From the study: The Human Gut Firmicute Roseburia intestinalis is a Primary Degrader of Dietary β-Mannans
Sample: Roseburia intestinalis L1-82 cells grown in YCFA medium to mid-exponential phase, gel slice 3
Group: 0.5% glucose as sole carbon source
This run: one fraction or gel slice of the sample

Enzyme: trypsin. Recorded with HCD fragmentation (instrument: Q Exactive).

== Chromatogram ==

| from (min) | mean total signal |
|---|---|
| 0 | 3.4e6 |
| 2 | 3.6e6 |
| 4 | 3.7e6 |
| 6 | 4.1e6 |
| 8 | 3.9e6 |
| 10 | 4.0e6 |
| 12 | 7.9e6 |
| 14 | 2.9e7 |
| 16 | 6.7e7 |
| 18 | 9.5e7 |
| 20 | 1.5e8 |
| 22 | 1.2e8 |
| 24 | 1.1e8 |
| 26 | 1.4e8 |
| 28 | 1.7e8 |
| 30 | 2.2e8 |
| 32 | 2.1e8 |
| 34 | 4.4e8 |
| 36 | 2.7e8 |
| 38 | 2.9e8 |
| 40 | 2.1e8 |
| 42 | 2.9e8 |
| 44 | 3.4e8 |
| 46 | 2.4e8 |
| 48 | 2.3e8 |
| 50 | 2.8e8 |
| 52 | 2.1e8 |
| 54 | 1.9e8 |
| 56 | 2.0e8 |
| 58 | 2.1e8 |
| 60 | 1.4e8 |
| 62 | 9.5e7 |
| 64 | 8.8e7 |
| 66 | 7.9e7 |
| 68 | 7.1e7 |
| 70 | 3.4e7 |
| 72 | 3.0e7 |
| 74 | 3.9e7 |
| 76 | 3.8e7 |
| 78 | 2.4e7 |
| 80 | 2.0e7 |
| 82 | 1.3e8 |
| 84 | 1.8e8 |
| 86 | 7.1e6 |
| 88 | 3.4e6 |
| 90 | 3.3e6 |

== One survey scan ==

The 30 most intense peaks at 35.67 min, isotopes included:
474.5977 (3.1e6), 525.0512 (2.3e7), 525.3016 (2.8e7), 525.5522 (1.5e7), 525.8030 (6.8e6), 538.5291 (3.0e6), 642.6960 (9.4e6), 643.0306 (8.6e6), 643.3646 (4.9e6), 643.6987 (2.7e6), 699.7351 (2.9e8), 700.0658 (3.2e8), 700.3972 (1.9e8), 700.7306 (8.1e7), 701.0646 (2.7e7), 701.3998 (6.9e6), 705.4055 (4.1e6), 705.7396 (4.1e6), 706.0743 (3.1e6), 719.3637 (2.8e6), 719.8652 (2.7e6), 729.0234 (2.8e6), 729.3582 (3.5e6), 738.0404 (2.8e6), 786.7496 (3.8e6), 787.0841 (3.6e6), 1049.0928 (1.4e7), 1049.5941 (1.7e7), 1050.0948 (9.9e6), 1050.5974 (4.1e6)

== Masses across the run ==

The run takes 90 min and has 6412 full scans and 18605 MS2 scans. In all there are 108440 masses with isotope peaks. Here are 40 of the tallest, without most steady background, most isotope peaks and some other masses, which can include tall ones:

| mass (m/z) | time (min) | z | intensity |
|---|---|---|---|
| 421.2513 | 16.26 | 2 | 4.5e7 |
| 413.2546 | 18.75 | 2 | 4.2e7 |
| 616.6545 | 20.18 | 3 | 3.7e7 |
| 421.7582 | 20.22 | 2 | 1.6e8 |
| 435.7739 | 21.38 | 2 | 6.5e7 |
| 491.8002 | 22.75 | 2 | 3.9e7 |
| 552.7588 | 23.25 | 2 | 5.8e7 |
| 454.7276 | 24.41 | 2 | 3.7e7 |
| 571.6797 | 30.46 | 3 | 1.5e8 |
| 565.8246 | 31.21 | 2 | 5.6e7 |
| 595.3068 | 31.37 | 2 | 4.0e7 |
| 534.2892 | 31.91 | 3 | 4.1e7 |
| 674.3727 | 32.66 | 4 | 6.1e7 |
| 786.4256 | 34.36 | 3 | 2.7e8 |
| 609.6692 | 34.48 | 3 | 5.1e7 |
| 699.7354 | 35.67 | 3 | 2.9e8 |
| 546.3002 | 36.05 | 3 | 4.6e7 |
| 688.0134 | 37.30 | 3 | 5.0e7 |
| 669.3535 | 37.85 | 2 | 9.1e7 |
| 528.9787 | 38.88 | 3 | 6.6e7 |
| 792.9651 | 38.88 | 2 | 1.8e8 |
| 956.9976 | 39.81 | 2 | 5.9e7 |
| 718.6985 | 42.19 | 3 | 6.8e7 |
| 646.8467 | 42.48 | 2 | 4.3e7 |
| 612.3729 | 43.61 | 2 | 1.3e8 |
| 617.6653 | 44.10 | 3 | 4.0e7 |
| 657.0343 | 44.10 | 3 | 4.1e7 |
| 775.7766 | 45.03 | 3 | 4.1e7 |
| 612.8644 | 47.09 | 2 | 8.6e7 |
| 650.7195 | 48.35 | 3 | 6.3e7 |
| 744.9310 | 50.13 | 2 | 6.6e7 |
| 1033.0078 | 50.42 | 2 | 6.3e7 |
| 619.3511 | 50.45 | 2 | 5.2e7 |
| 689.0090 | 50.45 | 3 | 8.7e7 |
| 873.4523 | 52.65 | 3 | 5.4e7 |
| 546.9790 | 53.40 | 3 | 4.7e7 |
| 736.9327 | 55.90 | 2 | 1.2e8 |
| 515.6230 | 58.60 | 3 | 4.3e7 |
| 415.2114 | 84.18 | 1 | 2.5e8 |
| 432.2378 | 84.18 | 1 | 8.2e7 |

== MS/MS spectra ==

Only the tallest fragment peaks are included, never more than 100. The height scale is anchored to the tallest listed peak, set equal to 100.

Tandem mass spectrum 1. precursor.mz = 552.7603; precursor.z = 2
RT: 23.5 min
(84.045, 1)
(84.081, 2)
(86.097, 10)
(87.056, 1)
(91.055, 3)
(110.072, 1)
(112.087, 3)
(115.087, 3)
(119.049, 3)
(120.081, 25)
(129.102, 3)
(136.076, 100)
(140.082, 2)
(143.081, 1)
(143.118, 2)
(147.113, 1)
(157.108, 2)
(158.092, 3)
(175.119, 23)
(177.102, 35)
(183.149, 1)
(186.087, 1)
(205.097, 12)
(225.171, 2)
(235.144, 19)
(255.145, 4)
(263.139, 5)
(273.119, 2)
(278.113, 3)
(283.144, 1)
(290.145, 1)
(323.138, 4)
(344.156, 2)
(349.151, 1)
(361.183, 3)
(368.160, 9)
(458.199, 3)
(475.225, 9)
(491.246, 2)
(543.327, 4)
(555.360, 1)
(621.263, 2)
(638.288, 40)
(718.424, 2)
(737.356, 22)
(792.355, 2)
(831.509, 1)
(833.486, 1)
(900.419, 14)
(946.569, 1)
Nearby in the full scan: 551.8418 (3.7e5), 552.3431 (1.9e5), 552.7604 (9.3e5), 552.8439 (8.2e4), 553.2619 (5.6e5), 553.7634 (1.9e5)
Candidate sequences:
#1 GFYVYNADR | 0.99
From: 3-hydroxybutyryl-CoA dehydrogenase (hbd, A0AAQ2UA55)
Peak identities:
- 136.076: imm Y
- 638.288: y(5)
- 177.102: a(2)
- 120.081: imm F
- 175.119: y(1)
- 737.356: y(6)
- 235.144: internal-YV-CO
- 900.419: y(7)
- 205.097: b(2)
- 368.160: b(3)
- 475.225: y(4)
- 263.139: internal-YV
- 158.092: y(1)-NH3
- 112.087: imm R-NH3
- 361.183: y(3)
- 278.113: internal-YN
- 458.199: y(4)-NH3
- 621.263: y(5)-NH3
- 157.108: y(1)-H2O
- 344.156: y(3)-NH3
- 273.119: y(2)-NH3
- 87.056: imm N
- 290.145: y(2)
- 186.087: internal-NA
- 349.151: internal-YNA

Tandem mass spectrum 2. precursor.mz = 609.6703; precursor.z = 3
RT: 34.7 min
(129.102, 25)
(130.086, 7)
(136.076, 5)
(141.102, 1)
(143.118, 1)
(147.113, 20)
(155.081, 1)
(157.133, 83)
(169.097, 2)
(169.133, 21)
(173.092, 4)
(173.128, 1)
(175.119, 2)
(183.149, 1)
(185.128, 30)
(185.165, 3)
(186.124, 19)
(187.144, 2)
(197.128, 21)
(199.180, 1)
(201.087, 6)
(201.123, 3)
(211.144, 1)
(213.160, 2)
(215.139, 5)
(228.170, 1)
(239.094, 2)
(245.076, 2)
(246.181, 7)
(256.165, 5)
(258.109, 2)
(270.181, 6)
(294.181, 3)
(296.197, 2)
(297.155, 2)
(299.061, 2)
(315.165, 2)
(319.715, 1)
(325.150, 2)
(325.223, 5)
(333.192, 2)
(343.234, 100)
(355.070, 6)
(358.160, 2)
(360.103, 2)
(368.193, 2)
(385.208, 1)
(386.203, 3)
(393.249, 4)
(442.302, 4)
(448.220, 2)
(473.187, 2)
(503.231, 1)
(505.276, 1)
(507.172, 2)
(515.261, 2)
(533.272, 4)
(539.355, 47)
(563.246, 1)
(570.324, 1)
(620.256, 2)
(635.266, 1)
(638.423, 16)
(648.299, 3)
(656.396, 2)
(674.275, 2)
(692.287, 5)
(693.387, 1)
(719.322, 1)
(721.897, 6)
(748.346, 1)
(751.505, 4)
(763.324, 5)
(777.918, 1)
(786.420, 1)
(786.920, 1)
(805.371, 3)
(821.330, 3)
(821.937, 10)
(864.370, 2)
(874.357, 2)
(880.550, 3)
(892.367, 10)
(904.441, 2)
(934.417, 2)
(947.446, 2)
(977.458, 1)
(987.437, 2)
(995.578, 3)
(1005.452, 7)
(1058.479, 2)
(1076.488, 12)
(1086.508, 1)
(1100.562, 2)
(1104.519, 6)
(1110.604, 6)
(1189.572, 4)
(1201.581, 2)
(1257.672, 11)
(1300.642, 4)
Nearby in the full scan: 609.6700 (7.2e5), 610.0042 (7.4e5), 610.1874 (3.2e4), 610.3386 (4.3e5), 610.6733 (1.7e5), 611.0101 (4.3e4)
Candidate sequences:
#1 AIAEGKFDDEIVPVPVK | 0.99
From: Acetyl-CoA acetyltransferase (ROSINTL182_05039, C7G582)
Peak identities:
- 343.234: y(3)
- 157.133: a(2)
- 539.355: y(5)
- 185.128: b(2)
- 129.102: y(1)-H2O
- 197.128: internal-VP
- 169.133: internal-VP-CO
- 147.113: y(1)
- 186.124: internal-GK
- 638.423: y(6)
- 1076.488: b(10)
- 1257.672: y(11)
- 821.937: y(15)^2
- 130.086: y(1)-NH3
- 246.181: y(2)
- 1110.604: y(10)
- 270.181: y(5)^2
- 201.087: internal-AE
- 721.897: y(13)^2
- 256.165: b(3)
- 325.223: y(3)-H2O
- 1189.572: b(11)
- 442.302: y(4)
- 393.249: internal-VPVP
- 173.092: internal-AE-CO
- 751.505: y(7)
- 995.578: y(9)
- 880.550: y(8)
- 386.203: internal-AEGK
- 294.181: internal-PVP
- 185.165: internal-IV-CO
- 297.155: internal-EGK-H2O
- 507.172: internal-FDDE
- 947.446: b(9)
- 448.220: internal-GKFD
- 213.160: internal-IV
- 296.197: internal-VPV
- 360.103: internal-DDE
- 333.192: internal-GKF
- 245.076: internal-DE
- 1058.479: b(10)-H2O
- 258.109: internal-AEG
- 473.187: internal-DDEI
- 315.165: internal-EGK
- 358.160: internal-DEI
- 693.387: y(12)^2
- 786.920: y(14)^2+i
- 385.208: b(4)
- 570.324: b(6)
- 786.420: y(14)^2
- 319.715: y(6)^2
- 228.170: a(3)

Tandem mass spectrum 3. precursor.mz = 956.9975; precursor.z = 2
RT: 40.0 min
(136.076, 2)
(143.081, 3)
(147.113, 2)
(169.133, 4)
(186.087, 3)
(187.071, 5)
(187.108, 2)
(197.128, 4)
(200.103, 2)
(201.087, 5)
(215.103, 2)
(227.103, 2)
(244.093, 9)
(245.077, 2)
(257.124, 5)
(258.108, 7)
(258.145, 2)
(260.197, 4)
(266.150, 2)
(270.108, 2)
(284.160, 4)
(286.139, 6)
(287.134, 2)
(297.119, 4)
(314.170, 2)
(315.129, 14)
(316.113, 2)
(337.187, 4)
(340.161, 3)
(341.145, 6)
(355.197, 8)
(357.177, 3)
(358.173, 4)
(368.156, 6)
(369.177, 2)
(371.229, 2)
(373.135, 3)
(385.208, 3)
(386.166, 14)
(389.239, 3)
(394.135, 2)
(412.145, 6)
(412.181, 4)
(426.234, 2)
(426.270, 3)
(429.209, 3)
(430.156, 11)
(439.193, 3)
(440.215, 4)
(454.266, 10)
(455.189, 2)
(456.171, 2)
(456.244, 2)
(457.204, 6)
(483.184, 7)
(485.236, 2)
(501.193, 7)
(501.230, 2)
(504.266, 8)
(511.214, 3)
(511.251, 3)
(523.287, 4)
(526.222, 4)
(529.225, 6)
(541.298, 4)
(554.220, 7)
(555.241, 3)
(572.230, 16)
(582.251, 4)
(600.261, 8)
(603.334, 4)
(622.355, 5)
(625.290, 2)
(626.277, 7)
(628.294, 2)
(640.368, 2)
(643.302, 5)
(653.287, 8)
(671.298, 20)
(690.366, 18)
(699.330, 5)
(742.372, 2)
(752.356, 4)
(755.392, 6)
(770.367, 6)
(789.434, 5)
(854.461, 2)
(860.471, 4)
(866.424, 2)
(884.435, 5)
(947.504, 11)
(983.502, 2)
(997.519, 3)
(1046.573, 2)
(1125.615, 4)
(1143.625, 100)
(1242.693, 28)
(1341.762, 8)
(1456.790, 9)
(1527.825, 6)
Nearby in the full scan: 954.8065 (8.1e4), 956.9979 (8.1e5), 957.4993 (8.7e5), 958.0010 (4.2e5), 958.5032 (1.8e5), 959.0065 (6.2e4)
Candidate sequences:
#1 AAGGEADVVPVSAVSVDELK | 0.99
From: Flavodoxin (ROSINTL182_08617, C7GFB2)
Peak identities:
- 1143.625: y(11)
- 1242.693: y(12)
- 671.298: b(8)
- 690.366: y(6)
- 572.230: b(7)
- 386.166: b(5)
- 315.129: internal-AGGE
- 947.504: y(9)
- 454.266: internal-PVSAV
- 244.093: internal-GGE
- 1456.790: y(14)
- 504.266: y(4)
- 653.287: b(8)-H2O
- 355.197: internal-PVSA
- 1341.762: y(13)
- 554.220: b(7)-H2O
- 258.108: internal-GEA
- 457.204: b(6)
- 1527.825: y(15)
- 368.156: b(5)-H2O
- 770.367: b(9)
- 286.139: internal-ADV
- 187.071: internal-GE
- 643.302: a(8)
- 789.434: y(7)
- 201.087: internal-EA
- 257.124: b(4)
- 197.128: internal-VP
- 603.334: y(5)
- 860.471: y(8)
- 541.298: internal-PVSAVS
- 169.133: internal-VP-CO
- 358.173: a(5)
- 260.197: y(2)
- 1125.615: y(11)-H2O
- 752.356: b(9)-H2O
- 284.160: internal-PVS
- 373.135: internal-GEAD
- 385.208: internal-ADVV
- 439.193: b(6)-H2O
- 143.081: b(2)
- 186.087: internal-AGG
- 389.239: y(3)
- 429.209: a(6)
- 1046.573: y(10)
- 245.077: internal-DE
- 147.113: y(1)
- 200.103: b(3)
- 187.108: internal-VS
- 258.145: internal-VSA
- 215.103: internal-DV
- 316.113: internal-EAD
- 314.170: internal-DVV
- 371.229: y(3)-H2O
- 742.372: a(9)
- 266.150: internal-PVS-H2O

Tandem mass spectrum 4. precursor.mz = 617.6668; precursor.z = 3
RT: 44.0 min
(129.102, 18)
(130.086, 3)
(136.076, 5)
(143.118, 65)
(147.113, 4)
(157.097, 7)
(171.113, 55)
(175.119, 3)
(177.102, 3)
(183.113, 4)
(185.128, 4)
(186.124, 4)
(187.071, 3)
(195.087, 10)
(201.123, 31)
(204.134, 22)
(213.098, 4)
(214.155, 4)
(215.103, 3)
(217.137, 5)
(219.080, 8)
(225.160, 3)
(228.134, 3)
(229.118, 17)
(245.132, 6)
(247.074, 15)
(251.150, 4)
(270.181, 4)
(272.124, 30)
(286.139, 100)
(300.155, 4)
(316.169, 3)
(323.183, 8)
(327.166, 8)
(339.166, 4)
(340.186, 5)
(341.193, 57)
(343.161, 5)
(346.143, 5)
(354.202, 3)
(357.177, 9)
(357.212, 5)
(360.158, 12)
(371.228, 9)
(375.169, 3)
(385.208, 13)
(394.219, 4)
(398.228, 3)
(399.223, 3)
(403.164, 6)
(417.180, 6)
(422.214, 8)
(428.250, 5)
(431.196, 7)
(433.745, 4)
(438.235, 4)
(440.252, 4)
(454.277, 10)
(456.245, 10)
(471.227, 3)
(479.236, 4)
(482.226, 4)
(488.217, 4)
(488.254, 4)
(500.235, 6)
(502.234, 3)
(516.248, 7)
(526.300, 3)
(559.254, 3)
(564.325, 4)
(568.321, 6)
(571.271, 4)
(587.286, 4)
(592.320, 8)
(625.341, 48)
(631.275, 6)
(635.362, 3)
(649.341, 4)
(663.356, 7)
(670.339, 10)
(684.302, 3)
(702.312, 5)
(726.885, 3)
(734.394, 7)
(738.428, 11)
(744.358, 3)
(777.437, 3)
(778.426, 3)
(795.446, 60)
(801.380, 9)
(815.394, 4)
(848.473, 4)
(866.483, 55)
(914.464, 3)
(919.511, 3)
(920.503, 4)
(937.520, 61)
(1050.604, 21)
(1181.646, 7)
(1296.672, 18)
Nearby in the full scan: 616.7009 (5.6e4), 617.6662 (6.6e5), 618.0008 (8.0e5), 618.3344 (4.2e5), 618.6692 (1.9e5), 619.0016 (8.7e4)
Candidate sequences:
#1 VADLGVDMLAAGIGNIHGK | 0.99
From: Fructose-1,6-bisphosphate aldolase, class II (fba, C7G5D8)
Peak identities:
- 286.139: b(3)
- 143.118: a(2)
- 937.520: y(10)
- 795.446: y(8)
- 341.193: y(3)
- 171.113: b(2)
- 866.483: y(9)
- 625.341: y(6)
- 201.123: internal-DL-CO
- 272.124: internal-GVD
- 204.134: y(2)
- 1050.604: y(11)
- 129.102: y(1)-H2O
- 1296.672: y(13)
- 229.118: internal-DL
- 247.074: internal-DM
- 385.208: internal-DLGV
- 360.158: internal-DML
- 738.428: y(7)
- 195.087: internal-HG
- 456.245: b(5)
- 454.277: y(4)
- 670.339: b(7)
- 357.177: internal-ADLG
- 371.228: a(4)
- 801.380: b(8)
- 422.214: internal-GNIH
- 323.183: y(3)-H2O
- 219.080: internal-DM-CO
- 157.097: internal-GV
- 1181.646: y(12)
- 431.196: internal-DMLA
- 403.164: internal-GVDM
- 568.321: y(5)
- 245.132: internal-ML
- 217.137: internal-ML-CO
- 346.143: internal-VDM
- 428.250: a(5)
- 270.181: internal-LGV
- 300.155: internal-ADL
- 433.745: y(9)^2
- 438.235: b(5)-H2O
- 185.128: internal-LA
- 186.124: y(2)-H2O
- 147.113: y(1)
- 251.150: internal-IH
- 399.223: b(4)
- 187.071: internal-AD
- 726.885: y(15)^2
- 215.103: internal-VD
- 778.426: y(8)-NH3
- 316.169: internal-MLA
- 228.134: internal-NI
- 398.228: y(8)^2
- 130.086: y(1)-NH3
- 914.464: b(9)

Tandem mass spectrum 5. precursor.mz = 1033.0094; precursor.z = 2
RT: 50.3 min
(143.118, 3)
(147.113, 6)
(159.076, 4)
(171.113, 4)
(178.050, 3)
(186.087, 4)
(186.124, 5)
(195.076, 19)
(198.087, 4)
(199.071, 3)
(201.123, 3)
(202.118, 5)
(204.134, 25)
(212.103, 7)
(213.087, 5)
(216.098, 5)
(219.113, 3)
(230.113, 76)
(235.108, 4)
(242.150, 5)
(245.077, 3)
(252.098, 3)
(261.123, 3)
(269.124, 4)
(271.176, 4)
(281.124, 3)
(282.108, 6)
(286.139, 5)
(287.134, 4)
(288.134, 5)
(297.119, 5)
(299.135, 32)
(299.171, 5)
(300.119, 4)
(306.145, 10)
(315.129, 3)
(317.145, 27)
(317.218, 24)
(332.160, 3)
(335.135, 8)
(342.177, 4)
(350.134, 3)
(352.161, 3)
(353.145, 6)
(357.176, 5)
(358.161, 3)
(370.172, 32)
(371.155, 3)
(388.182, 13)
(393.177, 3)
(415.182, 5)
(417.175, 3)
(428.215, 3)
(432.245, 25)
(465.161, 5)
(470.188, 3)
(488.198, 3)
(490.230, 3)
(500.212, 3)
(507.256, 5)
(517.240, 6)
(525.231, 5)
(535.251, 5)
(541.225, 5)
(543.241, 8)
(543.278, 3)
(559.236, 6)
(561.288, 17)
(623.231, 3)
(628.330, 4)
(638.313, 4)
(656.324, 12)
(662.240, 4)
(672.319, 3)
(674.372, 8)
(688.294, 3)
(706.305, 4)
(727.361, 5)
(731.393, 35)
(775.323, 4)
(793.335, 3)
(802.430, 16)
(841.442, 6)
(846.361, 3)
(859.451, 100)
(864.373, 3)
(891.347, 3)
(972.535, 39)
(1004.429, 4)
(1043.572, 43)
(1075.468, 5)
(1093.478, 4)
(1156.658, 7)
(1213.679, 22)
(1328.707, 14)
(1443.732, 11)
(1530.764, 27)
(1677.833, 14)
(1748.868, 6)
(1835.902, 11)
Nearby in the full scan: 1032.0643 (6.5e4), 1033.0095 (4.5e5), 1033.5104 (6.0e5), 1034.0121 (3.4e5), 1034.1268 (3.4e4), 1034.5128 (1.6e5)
Candidate sequences:
#1 TQSAFSDDGLAIGAGLEDLGK | 0.99
From: NIF system FeS cluster assembly NifU N-terminal domain-containing protein (RIL182_01791, C7GFG2)
Peak identities:
- 859.451: y(9)
- 230.113: b(2)
- 1043.572: y(11)
- 972.535: y(10)
- 731.393: y(7)
- 299.135: b(3)-H2O
- 370.172: b(4)-H2O
- 317.145: b(3)
- 1530.764: y(16)
- 204.134: y(2)
- 432.245: y(4)
- 317.218: y(3)
- 1213.679: y(13)
- 561.288: y(5)
- 802.430: y(8)
- 1677.833: y(17)
- 1328.707: y(14)
- 388.182: b(4)
- 1443.732: y(15)
- 1835.902: y(19)
- 306.145: internal-SAF
- 674.372: y(6)
- 212.103: b(2)-H2O
- 1156.658: y(12)
- 147.113: y(1)
- 517.240: b(5)-H2O
- 841.442: y(9)-H2O
- 1748.868: y(18)
- 216.098: internal-QS
- 1075.468: b(11)-H2O
- 213.087: b(2)-NH3
- 299.171: internal-IGAG
- 415.182: internal-GLED
- 535.251: b(5)
- 286.139: internal-DGL
- 357.176: internal-DGLA
- 465.161: internal-FSDD
- 186.124: y(2)-H2O
- 507.256: a(5)
- 242.150: internal-GLA
- 202.118: a(2)
- 288.134: internal-SAF-H2O
- 198.087: internal-QS-H2O
- 269.124: internal-QSA-H2O
- 159.076: internal-SA
- 300.119: b(3)-NH3
- 171.113: internal-GL
- 287.134: internal-QSA
- 235.108: internal-FS
- 1004.429: b(10)-H2O
- 1093.478: b(11)
- 186.087: internal-GAG
- 143.118: internal-GL-CO
- 358.161: internal-LED
- 543.278: y(5)-H2O
- 219.113: internal-AF
- 891.347: b(9)-H2O
- 245.077: internal-ED
- 371.155: b(4)-NH3
- 350.134: internal-FSD
- 393.177: internal-SAFS

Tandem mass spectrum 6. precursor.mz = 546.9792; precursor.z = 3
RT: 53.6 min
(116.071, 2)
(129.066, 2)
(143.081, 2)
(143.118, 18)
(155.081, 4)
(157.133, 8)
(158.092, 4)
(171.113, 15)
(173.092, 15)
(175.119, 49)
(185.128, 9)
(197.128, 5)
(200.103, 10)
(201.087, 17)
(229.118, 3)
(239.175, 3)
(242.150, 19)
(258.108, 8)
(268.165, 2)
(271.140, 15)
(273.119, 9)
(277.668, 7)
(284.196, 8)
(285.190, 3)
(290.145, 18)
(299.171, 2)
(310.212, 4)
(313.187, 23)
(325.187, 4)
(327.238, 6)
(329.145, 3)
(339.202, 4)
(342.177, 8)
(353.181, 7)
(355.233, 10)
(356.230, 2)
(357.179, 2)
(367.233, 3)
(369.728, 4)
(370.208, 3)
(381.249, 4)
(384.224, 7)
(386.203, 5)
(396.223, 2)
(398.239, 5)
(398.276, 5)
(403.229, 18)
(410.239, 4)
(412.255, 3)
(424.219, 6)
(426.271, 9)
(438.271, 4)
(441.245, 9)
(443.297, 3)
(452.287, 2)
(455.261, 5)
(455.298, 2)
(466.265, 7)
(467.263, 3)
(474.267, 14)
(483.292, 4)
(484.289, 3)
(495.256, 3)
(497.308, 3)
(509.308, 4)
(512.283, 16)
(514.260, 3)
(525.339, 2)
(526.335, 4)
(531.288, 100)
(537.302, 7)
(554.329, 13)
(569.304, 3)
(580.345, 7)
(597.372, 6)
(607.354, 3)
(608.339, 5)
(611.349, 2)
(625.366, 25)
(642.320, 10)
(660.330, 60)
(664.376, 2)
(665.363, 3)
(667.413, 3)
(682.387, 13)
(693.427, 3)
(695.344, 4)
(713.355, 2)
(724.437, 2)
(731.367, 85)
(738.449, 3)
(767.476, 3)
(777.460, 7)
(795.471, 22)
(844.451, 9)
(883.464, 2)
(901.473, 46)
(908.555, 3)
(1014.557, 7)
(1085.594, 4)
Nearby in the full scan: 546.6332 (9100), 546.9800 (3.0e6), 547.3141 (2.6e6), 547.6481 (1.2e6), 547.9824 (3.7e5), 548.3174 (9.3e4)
Candidate sequences:
#1 IGIAAQALGIAEGALDR | 0.99
From: Acyl-CoA dehydrogenase, C-terminal domain protein (bcd, C7G575)
Peak identities:
- 531.288: y(5)
- 731.367: y(7)
- 660.330: y(6)
- 175.119: y(1)
- 901.473: y(9)
- 625.366: b(7)
- 313.187: internal-QAL
- 795.471: b(9)
- 242.150: internal-GIA
- 143.118: a(2)
- 290.145: y(2)
- 403.229: y(3)
- 201.087: internal-AE
- 271.140: internal-AAQ
- 171.113: b(2)
- 173.092: internal-AE-CO
- 474.267: y(4)
- 554.329: b(6)
- 642.320: y(6)-H2O
- 200.103: internal-AQ
- 355.233: b(4)
- 844.451: y(8)
- 185.128: internal-IA
- 273.119: y(2)-NH3
- 426.271: b(5)
- 258.108: internal-AEG
- 157.133: internal-IA-CO
- 342.177: internal-AAQA
- 284.196: b(3)
- 384.224: internal-IAAQ
- 537.302: b(6)-NH3
- 777.460: b(9)-H2O
- 1014.557: y(10)
- 327.238: a(4)
- 597.372: a(7)
- 608.339: b(7)-NH3
- 386.203: y(3)-NH3
- 398.276: a(5)
- 158.092: y(1)-NH3
- 1085.594: y(11)
- 526.335: a(6)
- 908.555: b(10)
- 514.260: y(5)-NH3
- 607.354: b(7)-H2O
- 738.449: b(8)
- 229.118: internal-LD
- 370.208: internal-QALG
- 329.145: internal-AEGA
- 767.476: a(9)
- 129.066: internal-GA
- 357.179: y(7)-H2O^2
- 883.464: y(9)-H2O
- 143.081: internal-AA
- 713.355: y(7)-H2O

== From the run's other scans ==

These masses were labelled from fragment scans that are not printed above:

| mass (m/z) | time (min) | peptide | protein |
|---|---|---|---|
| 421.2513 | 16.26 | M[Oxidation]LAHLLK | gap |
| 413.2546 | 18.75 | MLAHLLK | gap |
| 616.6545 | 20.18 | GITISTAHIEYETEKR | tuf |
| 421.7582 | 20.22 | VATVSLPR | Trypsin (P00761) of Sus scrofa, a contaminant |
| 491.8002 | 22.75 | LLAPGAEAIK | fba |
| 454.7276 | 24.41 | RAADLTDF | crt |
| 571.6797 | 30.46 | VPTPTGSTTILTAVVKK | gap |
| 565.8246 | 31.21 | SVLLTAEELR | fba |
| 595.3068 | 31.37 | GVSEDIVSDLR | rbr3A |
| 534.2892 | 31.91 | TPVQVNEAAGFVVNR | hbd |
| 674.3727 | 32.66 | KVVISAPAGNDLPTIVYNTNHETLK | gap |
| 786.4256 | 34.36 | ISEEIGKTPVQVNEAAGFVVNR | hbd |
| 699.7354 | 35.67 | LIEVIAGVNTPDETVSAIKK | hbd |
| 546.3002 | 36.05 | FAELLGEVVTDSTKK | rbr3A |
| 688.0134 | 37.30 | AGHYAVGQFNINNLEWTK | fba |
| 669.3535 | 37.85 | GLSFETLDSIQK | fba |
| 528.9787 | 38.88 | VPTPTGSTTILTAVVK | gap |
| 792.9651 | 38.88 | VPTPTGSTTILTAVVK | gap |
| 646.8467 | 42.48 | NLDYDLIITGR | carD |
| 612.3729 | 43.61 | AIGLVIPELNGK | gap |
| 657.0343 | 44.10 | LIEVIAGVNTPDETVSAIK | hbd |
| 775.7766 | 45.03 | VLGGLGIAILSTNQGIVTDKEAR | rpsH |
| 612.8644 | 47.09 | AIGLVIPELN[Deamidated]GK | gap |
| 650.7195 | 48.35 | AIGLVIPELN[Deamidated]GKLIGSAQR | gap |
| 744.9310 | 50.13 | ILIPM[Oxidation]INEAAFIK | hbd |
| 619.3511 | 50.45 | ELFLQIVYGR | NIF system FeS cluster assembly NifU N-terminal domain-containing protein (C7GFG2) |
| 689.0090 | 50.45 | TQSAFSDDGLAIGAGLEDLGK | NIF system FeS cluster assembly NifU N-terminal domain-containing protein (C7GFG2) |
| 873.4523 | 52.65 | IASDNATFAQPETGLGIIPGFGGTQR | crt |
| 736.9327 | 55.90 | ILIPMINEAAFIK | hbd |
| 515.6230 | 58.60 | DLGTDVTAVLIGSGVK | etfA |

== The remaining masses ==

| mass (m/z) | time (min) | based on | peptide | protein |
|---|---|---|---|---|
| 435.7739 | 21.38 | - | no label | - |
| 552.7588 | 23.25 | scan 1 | GFYVYNADR | hbd |
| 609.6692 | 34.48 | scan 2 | AIAEGKFDDEIVPVPVK | Acetyl-CoA acetyltransferase (C7G582) |
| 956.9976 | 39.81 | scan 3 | AAGGEADVVPVSAVSVDELK | Flavodoxin (C7GFB2) |
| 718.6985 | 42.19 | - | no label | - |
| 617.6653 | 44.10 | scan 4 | VADLGVDMLAAGIGNIHGK | fba |
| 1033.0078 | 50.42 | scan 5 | TQSAFSDDGLAIGAGLEDLGK | NIF system FeS cluster assembly NifU N-terminal domain-containing protein (C7GFG2) |
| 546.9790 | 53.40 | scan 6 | IGIAAQALGIAEGALDR | bcd |
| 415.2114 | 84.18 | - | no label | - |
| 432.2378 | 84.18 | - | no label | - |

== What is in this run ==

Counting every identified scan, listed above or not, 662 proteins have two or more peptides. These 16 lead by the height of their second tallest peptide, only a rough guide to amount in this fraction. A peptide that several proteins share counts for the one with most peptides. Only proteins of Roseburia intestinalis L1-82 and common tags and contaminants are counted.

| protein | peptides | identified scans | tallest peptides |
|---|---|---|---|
| 3-hydroxybutyryl-CoA dehydrogenase (hbd, A0AAQ2UA55) | 36 | 498 | 2.9e8 2.7e8 1.2e8 |
| Glyceraldehyde-3-phosphate dehydrogenase (gap, C7GDN3) | 39 | 336 | 1.8e8 1.5e8 1.3e8 |
| Trypsin (P00761, Sus scrofa), a common contaminant | 8 | 42 | 1.6e8 6.9e7 5.4e6 |
| Fructose-1,6-bisphosphate aldolase, class II (fba, C7G5D8) | 40 | 239 | 9.1e7 5.6e7 5.0e7 |
| NIF system FeS cluster assembly NifU N-terminal domain-containing protein (RIL182_01791, C7GFG2) | 19 | 77 | 8.7e7 5.2e7 1.1e7 |
| Reverse rubrerythrin-1 (rbr3A, C7GAM0) | 15 | 87 | 4.6e7 4.0e7 2.9e7 |
| short-chain-enoyl-CoA hydratase (crt, C7G753) | 29 | 230 | 5.4e7 3.7e7 3.3e7 |
| Caffeyl-CoA reductase-Etf complex subunit CarE (etfA, C7G573) | 30 | 89 | 4.3e7 2.9e7 2.1e7 |
| Electron transfer flavoprotein small subunit (carD, C7G574) | 30 | 147 | 4.3e7 2.7e7 2.5e7 |
| GGGtGRT protein (RIL182_01792, C7GFG3) | 32 | 119 | 2.7e7 2.5e7 1.6e7 |
| Acetyl-CoA acetyltransferase (ROSINTL182_05039, C7G582) | 34 | 181 | 5.1e7 2.4e7 2.4e7 |
| Transketolase 1 (tktA, C7GFA3) | 22 | 61 | 2.7e7 2.1e7 4.6e6 |
| Elongation factor Tu (tuf, C7GG86) | 33 | 127 | 3.7e7 2.0e7 1.8e7 |
| Membrane-associated protease 1 (RIL182_02786, C7GEF0) | 15 | 50 | 2.7e7 2.0e7 1.1e7 |
| Acyl-CoA dehydrogenase, C-terminal domain protein (bcd, C7G575) | 39 | 151 | 4.7e7 1.8e7 1.2e7 |
| Triosephosphate isomerase (tpiA, C7GDN1) | 21 | 104 | 2.0e7 1.8e7 1.7e7 |

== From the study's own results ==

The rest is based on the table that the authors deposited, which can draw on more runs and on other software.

# Intracellular proteome of Roseburia intestinalis L1-82 grown on glucose [1-278 of 1394]

Roseburia intestinalis is an anaerobic, butyrate-producing Firmicute from the human colon. Here the strain L1-82 was grown anaerobically in YCFA broth with glucose as the only added carbon source. Cells were harvested in mid-exponential phase, and the intracellular protein fraction was separated on a gel and measured by label-free mass spectrometry.

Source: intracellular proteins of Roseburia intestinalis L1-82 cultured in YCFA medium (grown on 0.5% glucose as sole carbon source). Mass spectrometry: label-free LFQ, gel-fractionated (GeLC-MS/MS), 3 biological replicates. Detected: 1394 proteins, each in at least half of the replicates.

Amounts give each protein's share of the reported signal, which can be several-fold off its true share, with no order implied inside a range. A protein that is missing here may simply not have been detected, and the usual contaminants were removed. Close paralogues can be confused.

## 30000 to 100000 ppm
bcd (Acyl-CoA dehydrogenase, C-terminal domain protein); carD (Electron transfer flavoprotein small subunit); etfA (Caffeyl-CoA reductase-Etf complex subunit CarE); nifJ (Pyruvate:ferredoxin oxidoreductase); ppdK (Pyruvate, phosphate dikinase); RIL182_01792 (GGGtGRT protein).

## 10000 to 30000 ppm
crt (short-chain-enoyl-CoA hydratase); fba (Fructose-1,6-bisphosphate aldolase, class II); RIL182_01791 (NIF system FeS cluster assembly NifU N-terminal domain-containing protein); RIL182_03276 (ABC transporter, substrate-binding protein, family 5); ROSINTL182_05033 (3-hydroxyacyl-CoA dehydrogenase, C-terminal domain protein); ROSINTL182_05038 (3-hydroxyacyl-CoA dehydrogenase, NAD binding domain protein); ROSINTL182_05039 (Acetyl-CoA acetyltransferase); ROSINTL182_08432 (Pyruvate phosphate dikinase, PEP/pyruvate binding domain protein); rplB (Large ribosomal subunit protein uL2); rpoB (DNA-directed RNA polymerase subunit beta).
rpoC (DNA-directed RNA polymerase subunit beta'); rps1 (30S ribosomal protein S1); rpsH (Small ribosomal subunit protein uS8).

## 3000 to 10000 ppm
ackA (Acetate kinase); argG (Argininosuccinate synthase); aspS (Aspartate--tRNA ligase); atpA (ATP synthase subunit alpha); atpD (ATP synthase subunit beta); clpP (ATP-dependent Clp protease proteolytic subunit); fhs (Formate--tetrahydrofolate ligase); gdh (Glutamate dehydrogenase); glnA (Glutamate--ammonia ligase, catalytic domain protein); glnS (Glutamine--tRNA ligase); gmd (GDP-mannose 4,6-dehydratase); guaB (Inosine-5'-monophosphate dehydrogenase); hflK (Modulator of FtsH protease HflK); ilvC (Ketol-acid reductoisomerase (NADP(+))); lysS (Lysine--tRNA ligase); mglB_1 (D-galactose/methyl-galactoside binding periplasmic protein MglB).
pdxS (Pyridoxal 5'-phosphate synthase subunit PdxS); phnD (Phosphate/phosphite/phosphonate ABC transporter, periplasmic binding protein); pnp (Polyribonucleotide nucleotidyltransferase); pta (Phosphate acetyltransferase); rbr3A (Reverse rubrerythrin-1); RIL182_00217 (ABC transporter, substrate-binding protein, family 3); RIL182_01851 (Fibronectin type III domain protein); RIL182_02104 (Conserved carboxylase domain protein); ROSINTL182_06825 (DUF2961 domain-containing protein); ROSINTL182_07121 (Butyryl-CoA:acetate CoA-transferase); ROSINTL182_07738 (Putative chaperonin GroL); ROSINTL182_07739 (60 kDa chaperonin); ROSINTL182_07887 (Bacterial pre-peptidase domain protein); ROSINTL182_07990 (Carboxyl transferase domain protein); rplC (Large ribosomal subunit protein uL3); rplL (Large ribosomal subunit protein bL12).
rplM (Large ribosomal subunit protein uL13); rpoA (DNA-directed RNA polymerase subunit alpha); rpsE (Small ribosomal subunit protein uS5); rpsI (Small ribosomal subunit protein uS9); rpsO (Small ribosomal subunit protein uS15); tpiA (Triosephosphate isomerase); tuf (Elongation factor Tu); xynB_2 (Beta-xylosidase); yknX_2 (Efflux system component YknX).

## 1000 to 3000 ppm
accD (Multifunctional fusion protein); argS (Arginine--tRNA ligase); asnS (Asparagine--tRNA ligase); carB (Carbamoyl phosphate synthase large chain); cdaR_1 (Carbohydrate diacid regulator); cheR (protein-glutamate O-methyltransferase); cwlC (N-acetylmuramoyl-L-alanine amidase); dppC (ABC transporter, permease protein); dxs_1 (1-deoxy-D-xylulose-5-phosphate synthase); estB_3 (Beta-lactamase).
gap (Glyceraldehyde-3-phosphate dehydrogenase); glyS (Glycine--tRNA ligase); gpr_2 (L-glyceraldehyde 3-phosphate reductase); hprK (HPr kinase/phosphorylase); ilvG_1 (Acetolactate synthase isozyme 2 large subunit); kdgK_1 (2-dehydro-3-deoxygluconokinase); khpB (RNA-binding protein KhpB); leuS (Leucine--tRNA ligase); lyc (Autolytic lysozyme); mccB (Cys/Met metabolism PLP-dependent enzyme).
mcpC_3 (Methyl-accepting chemotaxis protein McpC); mngB_2 (Glycosyl hydrolase family 38 N-terminal domain protein); murG (UDP-N-acetylglucosamine--N-acetylmuramyl-(pentapeptide) pyrophosphoryl-undecaprenol N-acetylglucosamine transferase); oppD_2 (ABC transporter, ATP-binding protein); oppF_2 (ABC transporter, ATP-binding protein); pepF (Oligopeptidase F); pflB (Formate acetyltransferase); pgi (Glucose-6-phosphate isomerase); purA (Adenylosuccinate synthetase); purB (Adenylosuccinate lyase).
pyrB (Aspartate carbamoyltransferase); pyrH (Uridylate kinase); rfbF (Glucose-1-phosphate cytidylyltransferase); RIL182_00781 (Polysaccharide pyruvyl transferase domain-containing protein); RIL182_01688 (Bacterial group 2 Ig-like protein); RIL182_03085 (UPF0210 protein RIL182_03085); RIL182_03480 (Uncharacterized protein); RIL182_03501 (Calcium-transporting ATPase 1); rnfC (Ion-translocating oxidoreductase complex subunit C); rnjA (Ribonuclease J).
ROSINTL182_05102 (M18 family aminopeptidase); ROSINTL182_06422 (Methyl-accepting chemotaxis protein signaling domain protein); ROSINTL182_06541 (Fibronectin type III domain protein); ROSINTL182_06606 (Metallo-beta-lactamase domain protein); ROSINTL182_07733 (4Fe-4S binding domain protein); ROSINTL182_08085 (Aminotransferase, class V); ROSINTL182_08964 (Elongation factor G); ROSINTL182_08992 (ABC transporter, ATP-binding protein); ROSINTL182_09303 (Isocitrate dehydrogenase [NADP]); rplA (Large ribosomal subunit protein uL1).
rplE (Large ribosomal subunit protein uL5); rplR (Large ribosomal subunit protein uL18); rplT (Large ribosomal subunit protein bL20); rplU (Large ribosomal subunit protein bL21); rpsB (Small ribosomal subunit protein uS2); rpsD (Small ribosomal subunit protein uS4); rpsG (Small ribosomal subunit protein uS7); rpsM (Small ribosomal subunit protein uS13); rpsS (Small ribosomal subunit protein uS19); secA (Protein translocase subunit SecA).
serS (Serine--tRNA ligase); tap_2 (Methyl-accepting chemotaxis protein IV); tar_2 (Methyl-accepting chemotaxis protein II); tcyC (ABC transporter, ATP-binding protein); thrS (Threonine--tRNA ligase); tktA (Transketolase 1); tsf (Elongation factor Ts); valS (Valine--tRNA ligase); xyl3A_2 (Glycosyl hydrolase family 3 C-terminal domain protein); yvhJ (Cell envelope-like function transcriptional attenuator common domain protein).

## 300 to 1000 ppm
adh (GroES-like protein); agaSK_1 (Alpha-galactosidase); argC (N-acetyl-gamma-glutamyl-phosphate reductase); argF (Ornithine carbamoyltransferase); asd (Aspartate-semialdehyde dehydrogenase); atpG (ATP synthase gamma chain); atpH (ATP synthase subunit delta); blaI (Penicillinase repressor); cbiK (Cobalt chelatase (CbiK)); clpC (ATP-dependent Clp protease ATP-binding subunit ClpC); cmk_1 (Cytidylate kinase); colD (DegT/DnrJ/EryC1/StrS aminotransferase family protein); cvfB (Conserved virulence factor B); dnaK (Chaperone protein DnaK); dnaN (Beta sliding clamp); dppE (ABC transporter, substrate-binding protein, family 5); epsJ_2 (Glycosyltransferase EpsJ); fabF (3-oxoacyl-[acyl-carrier-protein] synthase 2); fabG (3-oxoacyl-[acyl-carrier-protein] reductase); fabHA (Beta-ketoacyl-[acyl-carrier-protein] synthase III); fliN (Flagellar motor switch protein FliN); glgA (starch synthase); glgB (1,4-alpha-glucan branching enzyme GlgB); glgC (Glucose-1-phosphate adenylyltransferase); glgD (Glucose-1-phosphate adenylyltransferase); glgP (Alpha-1,4 glucan phosphorylase); gltX (Glutamate--tRNA ligase); gno (Gluconate 5-dehydrogenase); guaA (GMP synthase [glutamine-hydrolyzing]).
gyrA (DNA gyrase subunit A); hisD (Histidinol dehydrogenase); hisS (Histidine--tRNA ligase); hup (DNA-binding protein HU); ileS (Isoleucine--tRNA ligase); ilvA (threonine ammonia-lyase); ilvB (Acetolactate synthase); ilvD (Dihydroxy-acid dehydratase); livF (ABC transporter, ATP-binding protein); lptB_1 (Lipopolysaccharide export system ATP-binding protein LptB); macB_3 (Efflux ABC transporter, permease protein); mcp4_6 (Methyl-accepting chemotaxis protein 4); mcpQ (Methyl-accepting chemotaxis protein McpQ); metF (Methylenetetrahydrofolate reductase); metG (Methionine--tRNA ligase); metQ (Methionine-binding lipoprotein MetQ); mglA_1 (Ribose/galactose/methyl galactoside import ATP-binding protein); mgl_2 (L-methionine gamma-lyase); mrcA (Penicillin-binding protein 1A); msmE (ABC transporter, solute-binding protein); nusA (Transcription termination/antitermination protein NusA); oppB_1 (ABC transporter, permease protein); pckA (Phosphoenolpyruvate carboxykinase (ATP)); pdxB (D-3-phosphoglycerate dehydrogenase); pgk (Phosphoglycerate kinase); pgl_2 (6-phosphogluconolactonase); pheT (Phenylalanine--tRNA ligase beta subunit); phnC (Phosphate-import ATP-binding protein PhnC); phoU_2 (Na/Pi-cotransporter II-like protein).
ppk (Polyphosphate kinase); proA (Gamma-glutamyl phosphate reductase); proC (Pyrroline-5-carboxylate reductase); proS (Proline--tRNA ligase); pseB (UDP-N-acetylglucosamine 4,6-dehydratase); ptsP (Phosphoenolpyruvate-protein phosphotransferase); purH (AICARFT/IMPCHase bienzyme); pyk (Pyruvate kinase); pyrG (CTP synthase (glutamine hydrolyzing)); pyrK (Dihydroorotate dehydrogenase B (NAD(+)), electron transfer subunit); rfbA (Glucose-1-phosphate thymidylyltransferase); rfbG (CDP-glucose 4,6-dehydratase); RIL182_00201 (Fibronectin type III domain protein); RIL182_00754 (Chain length determinant protein); RIL182_00799 (Glycosyltransferase, family 8); RIL182_00807 (Glycosyltransferase); RIL182_01265 (L-fucose isomerase C-terminal domain-containing protein); RIL182_01586 (ABC transporter, solute-binding protein); RIL182_01601 (Bacterial group 2 Ig-like protein); RIL182_01722 (SH3 domain protein); RIL182_02107 (Sodium pump decarboxylase, gamma subunit); RIL182_02787 (Uncharacterized protein); RIL182_03091 (Aminopeptidase); RIL182_03157 (Fibronectin type III domain protein); RIL182_03212 (Aminotransferase/MSMEI_6121); RIL182_03298 (Cyclic nucleotide-binding domain-containing protein); RIL182_03504 (TelA-like protein); rlmI (Ribosomal RNA large subunit methyltransferase I); rnfB (Ion-translocating oxidoreductase complex subunit B).
rnfG (Ion-translocating oxidoreductase complex subunit G); rny (Ribonuclease Y); ROSINTL182_05054 (SPFH domain-containing protein); ROSINTL182_05285 (Phosphoenolpyruvate-dependent sugar phosphotransferase system, EIIA 2); ROSINTL182_05329 (Uncharacterized protein); ROSINTL182_05747 (UDP-glucose 6-dehydrogenase); ROSINTL182_05792 (ABC transporter, ATP-binding protein); ROSINTL182_05957 (RNA-binding protein, YhbY family); ROSINTL182_06200 (Alpha amylase, catalytic domain protein); ROSINTL182_06253 (Repeat protein); ROSINTL182_06374 (Anticodon-binding domain protein); ROSINTL182_06543 (NAD dependent epimerase/dehydratase family protein); ROSINTL182_06738 (Anticodon binding domain protein); ROSINTL182_06860 (ABC transporter, ATP-binding protein); ROSINTL182_06900 (Peptidase M16 inactive domain protein); ROSINTL182_07075 (Methyl-accepting chemotaxis protein signaling domain protein); ROSINTL182_07250 (N-acetyl sugar amidotransferase); ROSINTL182_07369 (Chemotaxis protein CheA); ROSINTL182_07386 (Transporter, MotA/TolQ/ExbB proton channel family protein); ROSINTL182_07648 (Membrane protein insertase, YidC/Oxa1 family); ROSINTL182_07653 (AB hydrolase-1 domain-containing protein); ROSINTL182_07978 (Leucine Rich Repeat protein); ROSINTL182_08040 (Phosphoribosylformylglycinamidine synthase); ROSINTL182_08081 (M18 family aminopeptidase); ROSINTL182_08133 (valine--tRNA ligase); ROSINTL182_08230 (Aldehyde oxidase and xanthine dehydrogenase, molybdopterin binding domain protein); ROSINTL182_08831 (Polymer-forming cytoskeletal); ROSINTL182_08874 (Pyridine nucleotide-disulfide oxidoreductase); ROSINTL182_08883 (ABC transporter, solute-binding protein).
ROSINTL182_08988 (DNA topoisomerase (ATP-hydrolyzing)); ROSINTL182_08991 (TOBE domain protein); ROSINTL182_09022 (M42 glutamyl aminopeptidase); ROSINTL182_09050 (ABC transporter, substrate-binding protein, family 5); ROSINTL182_09418 (Folate transporter FolT); rplK (Large ribosomal subunit protein uL11); rplO (Large ribosomal subunit protein uL15); rplP (Large ribosomal subunit protein uL16); rplV (Large ribosomal subunit protein uL22); rpoZ (DNA-directed RNA polymerase subunit omega); rpsA_2 (30S ribosomal protein S1); rpsC (Small ribosomal subunit protein uS3); rpsF (Small ribosomal subunit protein bS6); rpsK (Small ribosomal subunit protein uS11); rpsR (Small ribosomal subunit protein bS18); secD (Multifunctional fusion protein); secE (Preprotein translocase, SecE subunit); ssb_2 (Single-stranded DNA-binding protein); tarL (CDP-glycerol:poly(Glycerophosphate) glycerophosphotransferase); thiI (Probable tRNA sulfurtransferase); thyX (Thymidylate synthase ThyX); tig (Trigger factor); tig_2 (peptidylprolyl isomerase); topA (DNA topoisomerase 1); ubiG_1 (Methyltransferase domain protein); uxaC (Uronate isomerase); xylA_3 (non-reducing end alpha-L-arabinofuranosidase); yceC (Bacterial stress protein); ydhD (Glycosyl hydrolase, family 18).
yecS (ABC transporter, permease protein); yerB (Lipoprotein YerB); yhaM (3'-5' exoribonuclease YhaM).

Pyruvate, phosphate dikinase, which interconverts pyruvate and phosphoenolpyruvate, and pyruvate:ferredoxin oxidoreductase, which converts pyruvate to acetyl-CoA in anaerobic fermentation, lead the list. Much of the upper list is the butyrate pathway: acetyl-CoA acetyltransferase, 3-hydroxyacyl-CoA dehydrogenase, crotonase (crt), butyryl-CoA dehydrogenase with its electron-transfer flavoprotein partners, and butyryl-CoA:acetate CoA-transferase. Ribosomal proteins, RNA polymerase subunits and elongation factor Tu are also among the most abundant.